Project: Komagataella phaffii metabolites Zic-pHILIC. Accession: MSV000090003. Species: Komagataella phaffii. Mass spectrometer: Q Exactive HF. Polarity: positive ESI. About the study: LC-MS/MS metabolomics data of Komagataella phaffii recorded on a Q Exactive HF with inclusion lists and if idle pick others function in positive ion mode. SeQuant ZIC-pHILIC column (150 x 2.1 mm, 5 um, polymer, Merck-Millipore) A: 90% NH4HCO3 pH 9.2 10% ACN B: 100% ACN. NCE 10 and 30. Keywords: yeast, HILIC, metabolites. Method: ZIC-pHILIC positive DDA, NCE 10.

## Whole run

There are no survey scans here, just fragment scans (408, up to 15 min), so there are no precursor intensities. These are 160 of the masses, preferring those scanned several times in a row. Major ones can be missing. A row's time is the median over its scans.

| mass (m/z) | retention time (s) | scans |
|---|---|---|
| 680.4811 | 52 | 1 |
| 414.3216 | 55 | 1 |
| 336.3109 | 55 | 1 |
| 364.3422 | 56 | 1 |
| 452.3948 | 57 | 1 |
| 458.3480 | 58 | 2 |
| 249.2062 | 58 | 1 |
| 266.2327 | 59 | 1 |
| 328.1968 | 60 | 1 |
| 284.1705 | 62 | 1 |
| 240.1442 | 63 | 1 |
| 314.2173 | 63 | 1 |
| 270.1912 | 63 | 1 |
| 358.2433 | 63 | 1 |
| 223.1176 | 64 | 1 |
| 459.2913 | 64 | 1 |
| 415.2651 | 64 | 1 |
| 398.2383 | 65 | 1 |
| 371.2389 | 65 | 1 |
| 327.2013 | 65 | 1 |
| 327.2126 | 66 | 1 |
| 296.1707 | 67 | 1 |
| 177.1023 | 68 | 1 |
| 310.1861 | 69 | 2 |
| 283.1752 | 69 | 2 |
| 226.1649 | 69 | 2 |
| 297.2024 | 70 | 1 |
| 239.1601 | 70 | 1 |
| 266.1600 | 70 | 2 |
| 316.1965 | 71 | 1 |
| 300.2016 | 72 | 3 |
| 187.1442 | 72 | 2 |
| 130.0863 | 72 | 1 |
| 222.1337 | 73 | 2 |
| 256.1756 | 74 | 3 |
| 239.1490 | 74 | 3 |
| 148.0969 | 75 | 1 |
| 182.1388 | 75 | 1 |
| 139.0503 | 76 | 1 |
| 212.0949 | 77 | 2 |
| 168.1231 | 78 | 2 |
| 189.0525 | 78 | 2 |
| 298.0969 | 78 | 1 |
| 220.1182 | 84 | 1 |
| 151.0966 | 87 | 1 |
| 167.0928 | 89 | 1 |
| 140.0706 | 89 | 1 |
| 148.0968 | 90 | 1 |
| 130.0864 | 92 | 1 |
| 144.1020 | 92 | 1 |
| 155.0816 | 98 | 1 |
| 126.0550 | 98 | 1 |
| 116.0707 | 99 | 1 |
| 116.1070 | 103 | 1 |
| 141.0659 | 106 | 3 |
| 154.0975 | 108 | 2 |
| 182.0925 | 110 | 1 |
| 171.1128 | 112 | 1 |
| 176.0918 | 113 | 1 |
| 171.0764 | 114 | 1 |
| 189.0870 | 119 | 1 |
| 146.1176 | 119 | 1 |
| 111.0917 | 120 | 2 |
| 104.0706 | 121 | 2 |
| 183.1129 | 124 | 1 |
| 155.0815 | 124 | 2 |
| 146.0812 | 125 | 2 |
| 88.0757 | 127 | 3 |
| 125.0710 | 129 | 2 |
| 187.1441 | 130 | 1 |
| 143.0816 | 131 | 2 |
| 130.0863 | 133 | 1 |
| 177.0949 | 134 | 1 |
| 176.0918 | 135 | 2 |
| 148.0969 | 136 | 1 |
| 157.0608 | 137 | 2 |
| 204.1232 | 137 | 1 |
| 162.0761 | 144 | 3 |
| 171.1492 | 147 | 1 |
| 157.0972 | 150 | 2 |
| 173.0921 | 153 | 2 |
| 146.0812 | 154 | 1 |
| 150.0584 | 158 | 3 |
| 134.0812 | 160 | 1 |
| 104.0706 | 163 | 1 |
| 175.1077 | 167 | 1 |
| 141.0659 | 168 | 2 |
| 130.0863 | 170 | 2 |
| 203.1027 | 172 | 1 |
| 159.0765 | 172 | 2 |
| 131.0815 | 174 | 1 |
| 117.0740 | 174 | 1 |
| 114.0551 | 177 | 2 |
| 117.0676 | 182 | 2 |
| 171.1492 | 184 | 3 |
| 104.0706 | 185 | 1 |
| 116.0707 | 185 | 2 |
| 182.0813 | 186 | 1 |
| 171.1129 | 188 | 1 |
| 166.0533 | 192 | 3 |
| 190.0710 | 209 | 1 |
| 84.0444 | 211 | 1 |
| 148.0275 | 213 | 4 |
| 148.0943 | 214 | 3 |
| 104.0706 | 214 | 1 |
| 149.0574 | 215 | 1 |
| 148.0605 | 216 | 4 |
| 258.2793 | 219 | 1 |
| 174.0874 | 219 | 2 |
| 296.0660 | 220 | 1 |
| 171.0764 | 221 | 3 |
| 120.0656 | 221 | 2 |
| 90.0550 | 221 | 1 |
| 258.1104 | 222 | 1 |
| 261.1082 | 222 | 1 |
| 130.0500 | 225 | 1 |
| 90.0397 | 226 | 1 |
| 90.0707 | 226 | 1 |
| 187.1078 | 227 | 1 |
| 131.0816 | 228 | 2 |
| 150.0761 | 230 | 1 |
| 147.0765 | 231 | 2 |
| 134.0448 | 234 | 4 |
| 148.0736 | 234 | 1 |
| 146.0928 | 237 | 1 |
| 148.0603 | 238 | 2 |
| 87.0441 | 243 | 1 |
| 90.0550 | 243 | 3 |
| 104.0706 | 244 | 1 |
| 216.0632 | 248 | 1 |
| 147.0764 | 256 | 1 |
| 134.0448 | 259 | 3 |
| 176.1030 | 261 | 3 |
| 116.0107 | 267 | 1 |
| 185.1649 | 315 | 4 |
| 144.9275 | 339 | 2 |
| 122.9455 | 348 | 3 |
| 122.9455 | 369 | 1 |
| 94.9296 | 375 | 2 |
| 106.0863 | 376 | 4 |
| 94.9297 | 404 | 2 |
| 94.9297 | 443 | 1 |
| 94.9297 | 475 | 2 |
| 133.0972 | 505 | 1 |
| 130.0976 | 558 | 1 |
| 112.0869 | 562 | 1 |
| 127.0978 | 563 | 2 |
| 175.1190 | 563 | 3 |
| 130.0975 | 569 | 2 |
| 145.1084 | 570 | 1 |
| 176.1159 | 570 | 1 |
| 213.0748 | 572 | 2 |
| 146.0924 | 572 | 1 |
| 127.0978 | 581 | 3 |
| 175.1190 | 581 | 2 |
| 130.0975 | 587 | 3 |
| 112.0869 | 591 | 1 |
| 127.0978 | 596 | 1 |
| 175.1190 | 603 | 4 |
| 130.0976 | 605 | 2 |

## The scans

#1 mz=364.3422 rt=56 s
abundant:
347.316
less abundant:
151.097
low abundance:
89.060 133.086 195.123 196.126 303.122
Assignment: Mass differences fit NH3 to 347.316. Assigned product ions: 347.316 C20H43O4+, 151.097 C6H15O4+. Tentatively 2-[2-(2-tetradecoxyethoxy)ethoxy]ethanol, CCCCCCCCCCCCCCOCCOCCOCCO or a related isomer (C20H42O4, [M+NH4]+). Confidence 0.69.

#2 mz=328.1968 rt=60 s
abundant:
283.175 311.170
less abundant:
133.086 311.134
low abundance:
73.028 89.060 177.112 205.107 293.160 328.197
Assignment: Mass differences fit NH3 to 311.170, CH3NO to 283.175. Assigned product ions: 311.170 C13H27O8+, 283.175 C12H27O7+, 177.112 C8H17O4+, 133.086 C6H13O3+, 89.060 C4H9O2+, 73.028 C3H5O2+. [M+NH4]+ of C13H26O8; best candidate, uncertain: O=COCCOCCOCCOCCOCCOCCO. Confidence 0.68.
Possible structures for C13H26O8 [M+NH4]+ (probability): O=COCCOCCOCCOCCOCCOCCO, p=0.68; not listed, p=0.32

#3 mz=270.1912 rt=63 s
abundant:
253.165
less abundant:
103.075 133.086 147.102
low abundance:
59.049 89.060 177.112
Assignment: [M+NH4]+ of C11H24O6: 2,5,8,11,14-Pentaoxahexadecan-16-ol, COCCOCCOCCOCCOCCO. Confidence 0.94.
Possible structures for C11H24O6 [M+NH4]+ (probability): 2,5,8,11,14-Pentaoxahexadecan-16-ol, COCCOCCOCCOCCOCCO, p=0.94; not listed, p=0.06

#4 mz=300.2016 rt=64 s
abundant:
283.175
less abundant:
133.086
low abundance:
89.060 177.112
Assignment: [M+NH4]+ of C12H26O7: Hexaethylene glycol, OCCOCCOCCOCCOCCOCCO. Confidence 0.96. Class: Organooxygen compounds.
Possible structures for C12H26O7 [M+NH4]+ (probability): Hexaethylene glycol, OCCOCCOCCOCCOCCOCCO, p=0.96; not listed, p=0.04

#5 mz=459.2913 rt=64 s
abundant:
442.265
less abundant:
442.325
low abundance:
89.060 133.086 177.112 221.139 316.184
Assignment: Mass differences fit NH3 to 442.265. [M+NH4]+ of C19H39NO10; best candidate, uncertain: NCCOCCOCCOCCOCCOCCOCCOCCOCCC(=O)O. Confidence 0.57.
Possible structures for C19H39NO10 [M+NH4]+ (probability): NCCOCCOCCOCCOCCOCCOCCOCCOCCC(=O)O, p=0.57; not listed, p=0.43

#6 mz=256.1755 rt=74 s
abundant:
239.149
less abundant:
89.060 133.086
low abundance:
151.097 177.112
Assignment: Peaks explained: 239.149 C10H23O6+, 177.112 C8H17O4+, 133.086 C6H13O3+, 89.060 C4H9O2+. [M+NH4]+ of C10H22O6: pentaethylene glycol, OCCOCCOCCOCCOCCO. Confidence 0.90.
Possible structures for C10H22O6 [M+NH4]+ (probability): pentaethylene glycol, OCCOCCOCCOCCOCCO, p=0.90; not listed, p=0.10

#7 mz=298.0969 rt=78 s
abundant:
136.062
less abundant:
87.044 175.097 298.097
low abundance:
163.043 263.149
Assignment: Assigned ions: 163.043 C6H11O3S+, 136.062 C5H6N5+, 87.044 C4H7O2+. [M+H]+ of C11H15N5O3S, probably 5'-methylthioadenosine, CSCC1OC(n2cnc3c(N)ncnc32)C(O)C1O. Confidence 0.74.
Possible structures for C11H15N5O3S [M+H]+ (probability): 5'-methylthioadenosine, CSCC1OC(n2cnc3c(N)ncnc32)C(O)C1O, p=0.74; not listed, p=0.26

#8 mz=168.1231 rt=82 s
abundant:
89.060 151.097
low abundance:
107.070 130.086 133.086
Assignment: Mass differences fit NH3 to 151.097, H2O + NH3 to 133.086. Peaks explained: 151.097 C6H15O4+, 89.060 C4H9O2+. [M+NH4]+ of C6H14O4, probably Triethylene glycol, OCCOCCOCCO. Confidence 0.81.
Possible structures for C6H14O4 [M+NH4]+ (probability): Triethylene glycol, OCCOCCOCCO, p=0.81; not listed, p=0.19

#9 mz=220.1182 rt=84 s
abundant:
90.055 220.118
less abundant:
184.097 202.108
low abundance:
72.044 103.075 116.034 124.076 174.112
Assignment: Losses: H2O (water) to 202.108, H4O2 (two waters) to 184.097. C9H17NO5, seen as [M+H]+. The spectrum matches pantothenic acid, C(=O)(O)CCNC(=O)C(O)C(C)(C)CO (MSI level 2).

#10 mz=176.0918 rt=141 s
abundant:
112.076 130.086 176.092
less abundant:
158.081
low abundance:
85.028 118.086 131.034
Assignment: Assigned ions: 130.086 C6H12NO2+, 112.076 C6H10NO+. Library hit: CCNC(CCC(=O)O)C(=O)O; C7H13NO4; [M+H]+.

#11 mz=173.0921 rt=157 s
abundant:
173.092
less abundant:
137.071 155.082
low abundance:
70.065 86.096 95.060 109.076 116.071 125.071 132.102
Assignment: Mass differences fit H2O to 155.082, 2 H2O to 137.071. Assigned product ions: 155.082 C7H11N2O2+, 137.071 C7H9N2O+, 95.060 C5H7N2+, 86.096 C5H12N+. [M+H]+ of C7H12N2O3; best candidate, uncertain: 4-(1H-imidazol-5-yl)butane-1,2,3-triol, OCC(O)C(O)Cc1cnc[nH]1. Confidence 0.57.
Possible structures for C7H12N2O3 [M+H]+ (probability): 4-(1H-imidazol-5-yl)butane-1,2,3-triol, OCC(O)C(O)Cc1cnc[nH]1, p=0.57; not listed, p=0.43

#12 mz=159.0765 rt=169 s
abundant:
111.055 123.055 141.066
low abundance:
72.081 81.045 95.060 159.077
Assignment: Mass differences fit H2O to 141.066, 2 H2O to 123.055, CH2O2 + H2O to 95.060. [M+H]+ of C6H10N2O3, probably 1-(1H-imidazol-4-yl)propane-1,2,3-triol, OCC(O)C(O)c1c[nH]cn1. Confidence 0.75.
Possible structures for C6H10N2O3 [M+H]+ (probability): 1-(1H-imidazol-4-yl)propane-1,2,3-triol, OCC(O)C(O)c1c[nH]cn1, p=0.75; not listed, p=0.25

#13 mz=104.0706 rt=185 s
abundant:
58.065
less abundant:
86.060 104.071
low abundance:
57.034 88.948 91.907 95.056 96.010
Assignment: Mass differences fit H2O to 86.060, CH2O2 to 58.065. Tentatively 3-aminoisobutanoic acid, CC(CN)C(=O)O or a related isomer (C4H9NO2, [M+H]+). Confidence 0.58.
Possible structures for C4H9NO2 [M+H]+ (probability): 3-aminoisobutanoic acid, CC(CN)C(=O)O, p=0.35; not listed, p=0.65

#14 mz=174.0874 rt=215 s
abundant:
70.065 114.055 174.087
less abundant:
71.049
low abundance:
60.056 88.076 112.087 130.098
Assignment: [M+H]+ of C6H11N3O3, probably 2-oxoarginine, N=C(N)NCCCC(=O)C(=O)O. Confidence 0.70. Class: Carboxylic acids and derivatives.
Possible structures for C6H11N3O3 [M+H]+ (probability): 2-oxoarginine, N=C(N)NCCCC(=O)C(=O)O, p=0.70; not listed, p=0.30

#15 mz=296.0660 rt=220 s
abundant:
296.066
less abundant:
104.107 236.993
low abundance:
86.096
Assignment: [M+K]+ of C8H20NO6P: Glycero-3-phosphocholine, C[N+](C)(C)CCOP(=O)([O-])OCC(O)CO. Confidence 0.93. Class: Glycerophospholipids.
Possible structures for C8H20NO6P [M+K]+ (probability): Glycero-3-phosphocholine, C[N+](C)(C)CCOP(=O)([O-])OCC(O)CO, p=0.93; not listed, p=0.07

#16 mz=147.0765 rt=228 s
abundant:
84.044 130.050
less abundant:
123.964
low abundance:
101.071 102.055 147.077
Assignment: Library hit: Glutamine; C5H10N2O3; [M+H]+; N=C(O)CCC(N)C(=O)O.

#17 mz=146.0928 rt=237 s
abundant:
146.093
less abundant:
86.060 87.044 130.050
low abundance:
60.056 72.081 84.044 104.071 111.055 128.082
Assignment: Mass differences fit H2O to 128.082, H2O + NH3 to 111.055. [M+H]+ of C5H11N3O2; best candidate, uncertain: 4-guanidinobutanoic acid, NC(N)=NCCCC(=O)O. Confidence 0.56.
Possible structures for C5H11N3O2 [M+H]+ (probability): 4-guanidinobutanoic acid, NC(N)=NCCCC(=O)O, p=0.56; 4-(hydrazinylmethylideneamino)butanoic acid, NN=CNCCCC(=O)O, p=0.07; not listed, p=0.37

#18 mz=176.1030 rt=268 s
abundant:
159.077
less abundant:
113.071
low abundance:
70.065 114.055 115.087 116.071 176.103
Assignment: Fragments: 159.077 C6H11N2O3+, 113.071 C5H9N2O+, 70.065 C4H8N+. Citrulline, C6H13N3O3, [M+H]+, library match (level 2). SMILES NC(CCCNC(=N)O)C(=O)O

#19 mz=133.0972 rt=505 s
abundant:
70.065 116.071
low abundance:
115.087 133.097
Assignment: Mass differences fit NH3 to 116.071, H2O to 115.087. Fragments: 116.071 C5H10NO2+, 115.087 C5H11N2O+, 70.065 C4H8N+. [M+H]+ of C5H12N2O2, probably Ornithine, NCCCC(N)C(=O)O. Confidence 0.83.
Possible structures for C5H12N2O2 [M+H]+ (probability): Ornithine, NCCCC(N)C(=O)O, p=0.83; not listed, p=0.17

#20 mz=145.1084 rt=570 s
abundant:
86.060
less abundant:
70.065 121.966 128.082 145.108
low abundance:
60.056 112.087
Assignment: Mass differences fit NH3 to 128.082. [M+H]+ of C5H12N4O, probably 4-guanidinobutanamide, NC(=O)CCCN=C(N)N. Confidence 0.79.
Possible structures for C5H12N4O [M+H]+ (probability): 4-guanidinobutanamide, NC(=O)CCCN=C(N)N, p=0.79; not listed, p=0.21

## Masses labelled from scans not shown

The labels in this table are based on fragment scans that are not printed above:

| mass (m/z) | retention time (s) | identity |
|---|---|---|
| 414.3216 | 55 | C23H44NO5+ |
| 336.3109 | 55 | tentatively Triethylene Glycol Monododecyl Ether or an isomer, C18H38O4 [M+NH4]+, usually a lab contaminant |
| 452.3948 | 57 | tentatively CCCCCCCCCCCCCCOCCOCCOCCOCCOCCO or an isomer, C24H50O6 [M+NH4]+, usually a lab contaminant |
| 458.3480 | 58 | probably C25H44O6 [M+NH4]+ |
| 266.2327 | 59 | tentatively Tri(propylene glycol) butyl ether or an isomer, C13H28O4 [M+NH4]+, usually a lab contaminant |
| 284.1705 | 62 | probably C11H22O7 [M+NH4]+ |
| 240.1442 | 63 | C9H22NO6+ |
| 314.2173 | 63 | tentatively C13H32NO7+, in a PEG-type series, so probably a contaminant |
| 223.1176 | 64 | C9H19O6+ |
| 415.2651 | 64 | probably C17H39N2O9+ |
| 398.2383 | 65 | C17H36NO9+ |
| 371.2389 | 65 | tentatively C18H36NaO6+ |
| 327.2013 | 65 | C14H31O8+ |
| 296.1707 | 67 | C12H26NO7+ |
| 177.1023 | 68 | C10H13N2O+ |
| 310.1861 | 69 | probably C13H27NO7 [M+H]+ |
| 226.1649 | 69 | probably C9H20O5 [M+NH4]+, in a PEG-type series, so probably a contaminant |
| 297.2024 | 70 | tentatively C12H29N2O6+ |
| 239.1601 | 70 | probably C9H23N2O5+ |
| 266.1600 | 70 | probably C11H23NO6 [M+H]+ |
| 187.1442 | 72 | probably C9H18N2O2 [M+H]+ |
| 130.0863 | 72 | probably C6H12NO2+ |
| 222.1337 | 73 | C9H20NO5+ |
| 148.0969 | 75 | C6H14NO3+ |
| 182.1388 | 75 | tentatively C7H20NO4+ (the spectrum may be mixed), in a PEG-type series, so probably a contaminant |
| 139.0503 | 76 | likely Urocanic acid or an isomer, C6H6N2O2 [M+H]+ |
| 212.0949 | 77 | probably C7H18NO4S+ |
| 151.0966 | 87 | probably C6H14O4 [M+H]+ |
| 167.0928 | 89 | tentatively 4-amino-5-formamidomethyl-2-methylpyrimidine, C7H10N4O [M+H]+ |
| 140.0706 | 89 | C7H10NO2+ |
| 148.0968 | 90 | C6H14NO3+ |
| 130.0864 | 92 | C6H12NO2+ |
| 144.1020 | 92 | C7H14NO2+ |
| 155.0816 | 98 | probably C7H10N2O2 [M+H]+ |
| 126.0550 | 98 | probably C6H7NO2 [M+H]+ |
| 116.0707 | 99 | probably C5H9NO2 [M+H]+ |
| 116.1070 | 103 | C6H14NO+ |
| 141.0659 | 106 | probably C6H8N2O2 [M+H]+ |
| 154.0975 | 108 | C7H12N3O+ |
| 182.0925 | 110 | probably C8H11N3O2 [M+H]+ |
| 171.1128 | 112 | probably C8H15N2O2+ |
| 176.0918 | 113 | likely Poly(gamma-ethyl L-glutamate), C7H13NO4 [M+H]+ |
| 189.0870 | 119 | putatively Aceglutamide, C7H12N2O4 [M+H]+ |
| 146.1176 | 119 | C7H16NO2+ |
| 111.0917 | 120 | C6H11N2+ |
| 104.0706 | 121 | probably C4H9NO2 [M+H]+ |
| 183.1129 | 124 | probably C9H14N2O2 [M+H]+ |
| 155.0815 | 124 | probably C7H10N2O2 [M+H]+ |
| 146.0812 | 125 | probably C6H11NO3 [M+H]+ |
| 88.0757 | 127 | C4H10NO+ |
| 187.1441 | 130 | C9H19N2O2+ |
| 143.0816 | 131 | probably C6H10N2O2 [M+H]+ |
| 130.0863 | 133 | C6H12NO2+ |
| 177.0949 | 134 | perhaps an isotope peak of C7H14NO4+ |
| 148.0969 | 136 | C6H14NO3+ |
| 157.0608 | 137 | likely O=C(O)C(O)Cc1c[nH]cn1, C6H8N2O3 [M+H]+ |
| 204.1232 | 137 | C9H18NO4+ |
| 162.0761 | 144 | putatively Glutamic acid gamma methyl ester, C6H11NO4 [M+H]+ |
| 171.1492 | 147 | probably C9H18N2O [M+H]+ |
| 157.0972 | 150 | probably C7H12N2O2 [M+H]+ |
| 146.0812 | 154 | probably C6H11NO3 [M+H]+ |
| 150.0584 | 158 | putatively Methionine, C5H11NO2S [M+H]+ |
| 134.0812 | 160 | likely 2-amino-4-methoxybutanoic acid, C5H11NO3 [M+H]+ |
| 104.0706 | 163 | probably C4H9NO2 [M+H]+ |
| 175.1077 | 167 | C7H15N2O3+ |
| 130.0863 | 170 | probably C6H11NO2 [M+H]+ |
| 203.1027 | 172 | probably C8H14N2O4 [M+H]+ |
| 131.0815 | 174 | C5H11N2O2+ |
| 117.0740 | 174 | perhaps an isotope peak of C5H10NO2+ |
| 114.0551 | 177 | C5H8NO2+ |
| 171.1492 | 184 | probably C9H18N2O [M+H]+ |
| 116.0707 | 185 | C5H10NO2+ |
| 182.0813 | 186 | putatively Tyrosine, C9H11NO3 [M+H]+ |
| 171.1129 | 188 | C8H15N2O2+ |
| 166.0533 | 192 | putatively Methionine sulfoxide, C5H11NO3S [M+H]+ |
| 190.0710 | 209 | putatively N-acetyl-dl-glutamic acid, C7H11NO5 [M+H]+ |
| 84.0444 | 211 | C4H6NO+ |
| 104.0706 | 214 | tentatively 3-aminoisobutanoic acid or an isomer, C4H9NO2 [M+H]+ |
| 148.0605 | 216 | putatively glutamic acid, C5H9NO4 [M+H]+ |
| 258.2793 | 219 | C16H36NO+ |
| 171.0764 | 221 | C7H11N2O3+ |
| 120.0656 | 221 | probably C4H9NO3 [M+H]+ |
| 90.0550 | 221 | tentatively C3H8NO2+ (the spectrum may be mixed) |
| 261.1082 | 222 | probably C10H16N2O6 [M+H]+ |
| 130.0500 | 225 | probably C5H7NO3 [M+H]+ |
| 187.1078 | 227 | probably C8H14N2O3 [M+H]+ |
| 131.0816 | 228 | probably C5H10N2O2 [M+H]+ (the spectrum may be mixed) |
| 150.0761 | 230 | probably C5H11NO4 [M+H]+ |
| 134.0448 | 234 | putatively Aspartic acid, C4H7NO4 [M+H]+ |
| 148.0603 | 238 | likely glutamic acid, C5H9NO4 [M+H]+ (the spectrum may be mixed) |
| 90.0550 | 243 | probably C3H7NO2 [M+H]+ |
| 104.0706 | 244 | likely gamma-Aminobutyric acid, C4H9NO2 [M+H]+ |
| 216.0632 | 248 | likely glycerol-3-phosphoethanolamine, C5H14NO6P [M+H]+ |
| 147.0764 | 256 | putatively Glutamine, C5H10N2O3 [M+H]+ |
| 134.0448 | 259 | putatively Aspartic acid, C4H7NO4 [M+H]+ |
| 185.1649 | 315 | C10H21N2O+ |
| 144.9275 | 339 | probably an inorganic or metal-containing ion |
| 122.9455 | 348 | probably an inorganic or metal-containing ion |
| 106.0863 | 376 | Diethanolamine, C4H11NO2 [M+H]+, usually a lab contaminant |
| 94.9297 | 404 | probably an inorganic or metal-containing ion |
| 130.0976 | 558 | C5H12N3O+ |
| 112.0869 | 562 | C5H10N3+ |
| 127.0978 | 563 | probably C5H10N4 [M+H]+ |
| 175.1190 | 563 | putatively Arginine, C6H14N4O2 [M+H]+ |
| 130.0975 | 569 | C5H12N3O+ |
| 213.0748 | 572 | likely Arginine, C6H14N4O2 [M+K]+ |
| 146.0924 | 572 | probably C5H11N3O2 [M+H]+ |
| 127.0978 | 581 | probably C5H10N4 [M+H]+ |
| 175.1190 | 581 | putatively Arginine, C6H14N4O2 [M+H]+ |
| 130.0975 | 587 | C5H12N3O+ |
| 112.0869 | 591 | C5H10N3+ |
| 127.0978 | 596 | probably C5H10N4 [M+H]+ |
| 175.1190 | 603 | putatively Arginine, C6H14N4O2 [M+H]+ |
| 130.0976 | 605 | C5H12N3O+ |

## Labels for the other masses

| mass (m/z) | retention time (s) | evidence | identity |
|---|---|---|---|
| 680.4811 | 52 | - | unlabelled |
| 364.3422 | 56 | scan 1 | tentatively 2-[2-(2-tetradecoxyethoxy)ethoxy]ethanol or an isomer, C20H42O4 [M+NH4]+, usually a lab contaminant |
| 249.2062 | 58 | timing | probably [M+H]+ of the molecule that gives 266.2327 (tentatively Tri(propylene glycol) butyl ether or an isomer), usually a lab contaminant |
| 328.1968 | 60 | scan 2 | tentatively O=COCCOCCOCCOCCOCCOCCO, C13H26O8 [M+NH4]+, usually a lab contaminant |
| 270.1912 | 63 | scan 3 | 2,5,8,11,14-Pentaoxahexadecan-16-ol, C11H24O6 [M+NH4]+, usually a lab contaminant |
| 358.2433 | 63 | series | likely an ethoxylated polymer, one of a series with steps of C2H4O |
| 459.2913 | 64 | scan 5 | tentatively NCCOCCOCCOCCOCCOCCOCCOCCOCCC(=O)O, C19H39NO10 [M+NH4]+, usually a lab contaminant |
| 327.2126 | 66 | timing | probably [M+NH4]+ of the molecule that gives 310.1861 (C13H27NO7) |
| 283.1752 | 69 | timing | probably [M+H]+ of the molecule that gives 300.2016 (Hexaethylene glycol), usually a lab contaminant |
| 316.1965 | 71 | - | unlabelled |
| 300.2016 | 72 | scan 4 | Hexaethylene glycol, C12H26O7 [M+NH4]+, usually a lab contaminant |
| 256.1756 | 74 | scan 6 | pentaethylene glycol, C10H22O6 [M+NH4]+, usually a lab contaminant |
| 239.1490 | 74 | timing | probably [M+H]+ of the molecule that gives 256.1756 (pentaethylene glycol), usually a lab contaminant |
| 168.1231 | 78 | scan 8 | likely Triethylene glycol, C6H14O4 [M+NH4]+, usually a lab contaminant |
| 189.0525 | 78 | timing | probably [M+K]+ of the molecule that gives 168.1231 (likely Triethylene glycol), usually a lab contaminant |
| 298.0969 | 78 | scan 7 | likely 5'-methylthioadenosine, C11H15N5O3S [M+H]+ |
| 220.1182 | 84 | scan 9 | putatively pantothenic acid, C9H17NO5 [M+H]+ |
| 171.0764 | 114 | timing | probably [M+H-H2O]+ of the molecule that gives 189.0870 (putatively Aceglutamide) |
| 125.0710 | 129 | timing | probably [M+H-H2O]+ of the molecule that gives 143.0816 (C6H10N2O2) |
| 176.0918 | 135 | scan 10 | putatively CCNC(CCC(=O)O)C(=O)O, C7H13NO4 [M+H]+ |
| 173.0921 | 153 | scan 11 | tentatively 4-(1H-imidazol-5-yl)butane-1,2,3-triol, C7H12N2O3 [M+H]+ |
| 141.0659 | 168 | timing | probably [M+H-H2O]+ of the molecule that gives 159.0765 (likely 1-(1H-imidazol-4-yl)propane-1,2,3-triol) |
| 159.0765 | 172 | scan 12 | likely 1-(1H-imidazol-4-yl)propane-1,2,3-triol, C6H10N2O3 [M+H]+ |
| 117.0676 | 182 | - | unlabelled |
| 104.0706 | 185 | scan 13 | tentatively 3-aminoisobutanoic acid or an isomer, C4H9NO2 [M+H]+ |
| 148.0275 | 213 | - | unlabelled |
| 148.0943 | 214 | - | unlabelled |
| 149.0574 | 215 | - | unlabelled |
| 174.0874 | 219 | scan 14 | likely 2-oxoarginine, C6H11N3O3 [M+H]+ |
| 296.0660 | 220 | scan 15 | Glycero-3-phosphocholine, C8H20NO6P [M+K]+ |
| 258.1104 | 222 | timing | probably [M+H]+ of the molecule that gives 296.0660 (Glycero-3-phosphocholine) |
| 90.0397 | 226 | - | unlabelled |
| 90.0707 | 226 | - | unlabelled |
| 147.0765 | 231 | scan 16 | putatively Glutamine, C5H10N2O3 [M+H]+ |
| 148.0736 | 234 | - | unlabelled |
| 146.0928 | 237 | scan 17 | tentatively 4-guanidinobutanoic acid, C5H11N3O2 [M+H]+ |
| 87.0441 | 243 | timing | probably [M+H-NH3]+ of the molecule that gives 104.0706 (likely gamma-Aminobutyric acid) |
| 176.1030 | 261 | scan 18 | putatively Citrulline, C6H13N3O3 [M+H]+ |
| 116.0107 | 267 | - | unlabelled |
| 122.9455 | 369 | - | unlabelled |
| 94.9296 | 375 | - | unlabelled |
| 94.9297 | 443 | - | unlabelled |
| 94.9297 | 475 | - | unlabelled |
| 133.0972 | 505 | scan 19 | likely Ornithine, C5H12N2O2 [M+H]+ |
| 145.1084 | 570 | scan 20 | likely 4-guanidinobutanamide, C5H12N4O [M+H]+ |
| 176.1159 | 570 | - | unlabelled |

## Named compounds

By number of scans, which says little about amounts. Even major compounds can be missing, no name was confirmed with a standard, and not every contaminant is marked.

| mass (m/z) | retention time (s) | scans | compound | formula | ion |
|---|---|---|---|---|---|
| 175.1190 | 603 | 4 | putatively Arginine | C6H14N4O2 | [M+H]+ |
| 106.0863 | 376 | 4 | Diethanolamine, usually a lab contaminant | C4H11NO2 | [M+H]+ |
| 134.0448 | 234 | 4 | putatively Aspartic acid | C4H7NO4 | [M+H]+ |
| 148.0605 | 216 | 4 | putatively glutamic acid | C5H9NO4 | [M+H]+ |
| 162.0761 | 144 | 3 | putatively Glutamic acid gamma methyl ester | C6H11NO4 | [M+H]+ |
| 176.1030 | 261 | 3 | putatively Citrulline | C6H13N3O3 | [M+H]+ |
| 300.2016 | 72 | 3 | Hexaethylene glycol, usually a lab contaminant | C12H26O7 | [M+NH4]+ |
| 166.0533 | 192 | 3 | putatively Methionine sulfoxide | C5H11NO3S | [M+H]+ |
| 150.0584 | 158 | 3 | putatively Methionine | C5H11NO2S | [M+H]+ |
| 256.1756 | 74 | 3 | pentaethylene glycol, usually a lab contaminant | C10H22O6 | [M+NH4]+ |
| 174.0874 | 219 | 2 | likely 2-oxoarginine | C6H11N3O3 | [M+H]+ |
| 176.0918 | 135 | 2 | putatively CCNC(CCC(=O)O)C(=O)O | C7H13NO4 | [M+H]+ |
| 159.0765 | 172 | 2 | likely 1-(1H-imidazol-4-yl)propane-1,2,3-triol | C6H10N2O3 | [M+H]+ |
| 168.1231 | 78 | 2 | likely Triethylene glycol, usually a lab contaminant | C6H14O4 | [M+NH4]+ |
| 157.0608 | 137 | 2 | likely O=C(O)C(O)Cc1c[nH]cn1 | C6H8N2O3 | [M+H]+ |
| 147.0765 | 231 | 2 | putatively Glutamine | C5H10N2O3 | [M+H]+ |
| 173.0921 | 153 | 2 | tentatively 4-(1H-imidazol-5-yl)butane-1,2,3-triol | C7H12N2O3 | [M+H]+ |
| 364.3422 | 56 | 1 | tentatively 2-[2-(2-tetradecoxyethoxy)ethoxy]ethanol or an isomer, usually a lab contaminant | C20H42O4 | [M+NH4]+ |
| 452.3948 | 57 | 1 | tentatively CCCCCCCCCCCCCCOCCOCCOCCOCCOCCO or an isomer, usually a lab contaminant | C24H50O6 | [M+NH4]+ |
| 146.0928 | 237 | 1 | tentatively 4-guanidinobutanoic acid | C5H11N3O2 | [M+H]+ |
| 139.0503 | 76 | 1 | likely Urocanic acid or an isomer | C6H6N2O2 | [M+H]+ |
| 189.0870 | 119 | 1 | putatively Aceglutamide | C7H12N2O4 | [M+H]+ |
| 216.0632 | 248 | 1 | likely glycerol-3-phosphoethanolamine | C5H14NO6P | [M+H]+ |
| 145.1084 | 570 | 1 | likely 4-guanidinobutanamide | C5H12N4O | [M+H]+ |
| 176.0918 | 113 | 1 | likely Poly(gamma-ethyl L-glutamate) | C7H13NO4 | [M+H]+ |
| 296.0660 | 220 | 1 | Glycero-3-phosphocholine | C8H20NO6P | [M+K]+ |
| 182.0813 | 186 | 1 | putatively Tyrosine | C9H11NO3 | [M+H]+ |
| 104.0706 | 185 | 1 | tentatively 3-aminoisobutanoic acid or an isomer | C4H9NO2 | [M+H]+ |
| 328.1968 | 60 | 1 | tentatively O=COCCOCCOCCOCCOCCOCCO, usually a lab contaminant | C13H26O8 | [M+NH4]+ |
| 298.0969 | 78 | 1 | likely 5'-methylthioadenosine | C11H15N5O3S | [M+H]+ |
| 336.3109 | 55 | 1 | tentatively Triethylene Glycol Monododecyl Ether or an isomer, usually a lab contaminant | C18H38O4 | [M+NH4]+ |
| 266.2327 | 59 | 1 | tentatively Tri(propylene glycol) butyl ether or an isomer, usually a lab contaminant | C13H28O4 | [M+NH4]+ |
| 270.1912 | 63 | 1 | 2,5,8,11,14-Pentaoxahexadecan-16-ol, usually a lab contaminant | C11H24O6 | [M+NH4]+ |
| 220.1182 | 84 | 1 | putatively pantothenic acid | C9H17NO5 | [M+H]+ |
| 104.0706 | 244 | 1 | likely gamma-Aminobutyric acid | C4H9NO2 | [M+H]+ |
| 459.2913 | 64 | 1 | tentatively NCCOCCOCCOCCOCCOCCOCCOCCOCCC(=O)O, usually a lab contaminant | C19H39NO10 | [M+NH4]+ |
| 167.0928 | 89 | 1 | tentatively 4-amino-5-formamidomethyl-2-methylpyrimidine | C7H10N4O | [M+H]+ |
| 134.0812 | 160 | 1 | likely 2-amino-4-methoxybutanoic acid | C5H11NO3 | [M+H]+ |
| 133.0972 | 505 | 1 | likely Ornithine | C5H12N2O2 | [M+H]+ |
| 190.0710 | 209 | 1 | putatively N-acetyl-dl-glutamic acid | C7H11NO5 | [M+H]+ |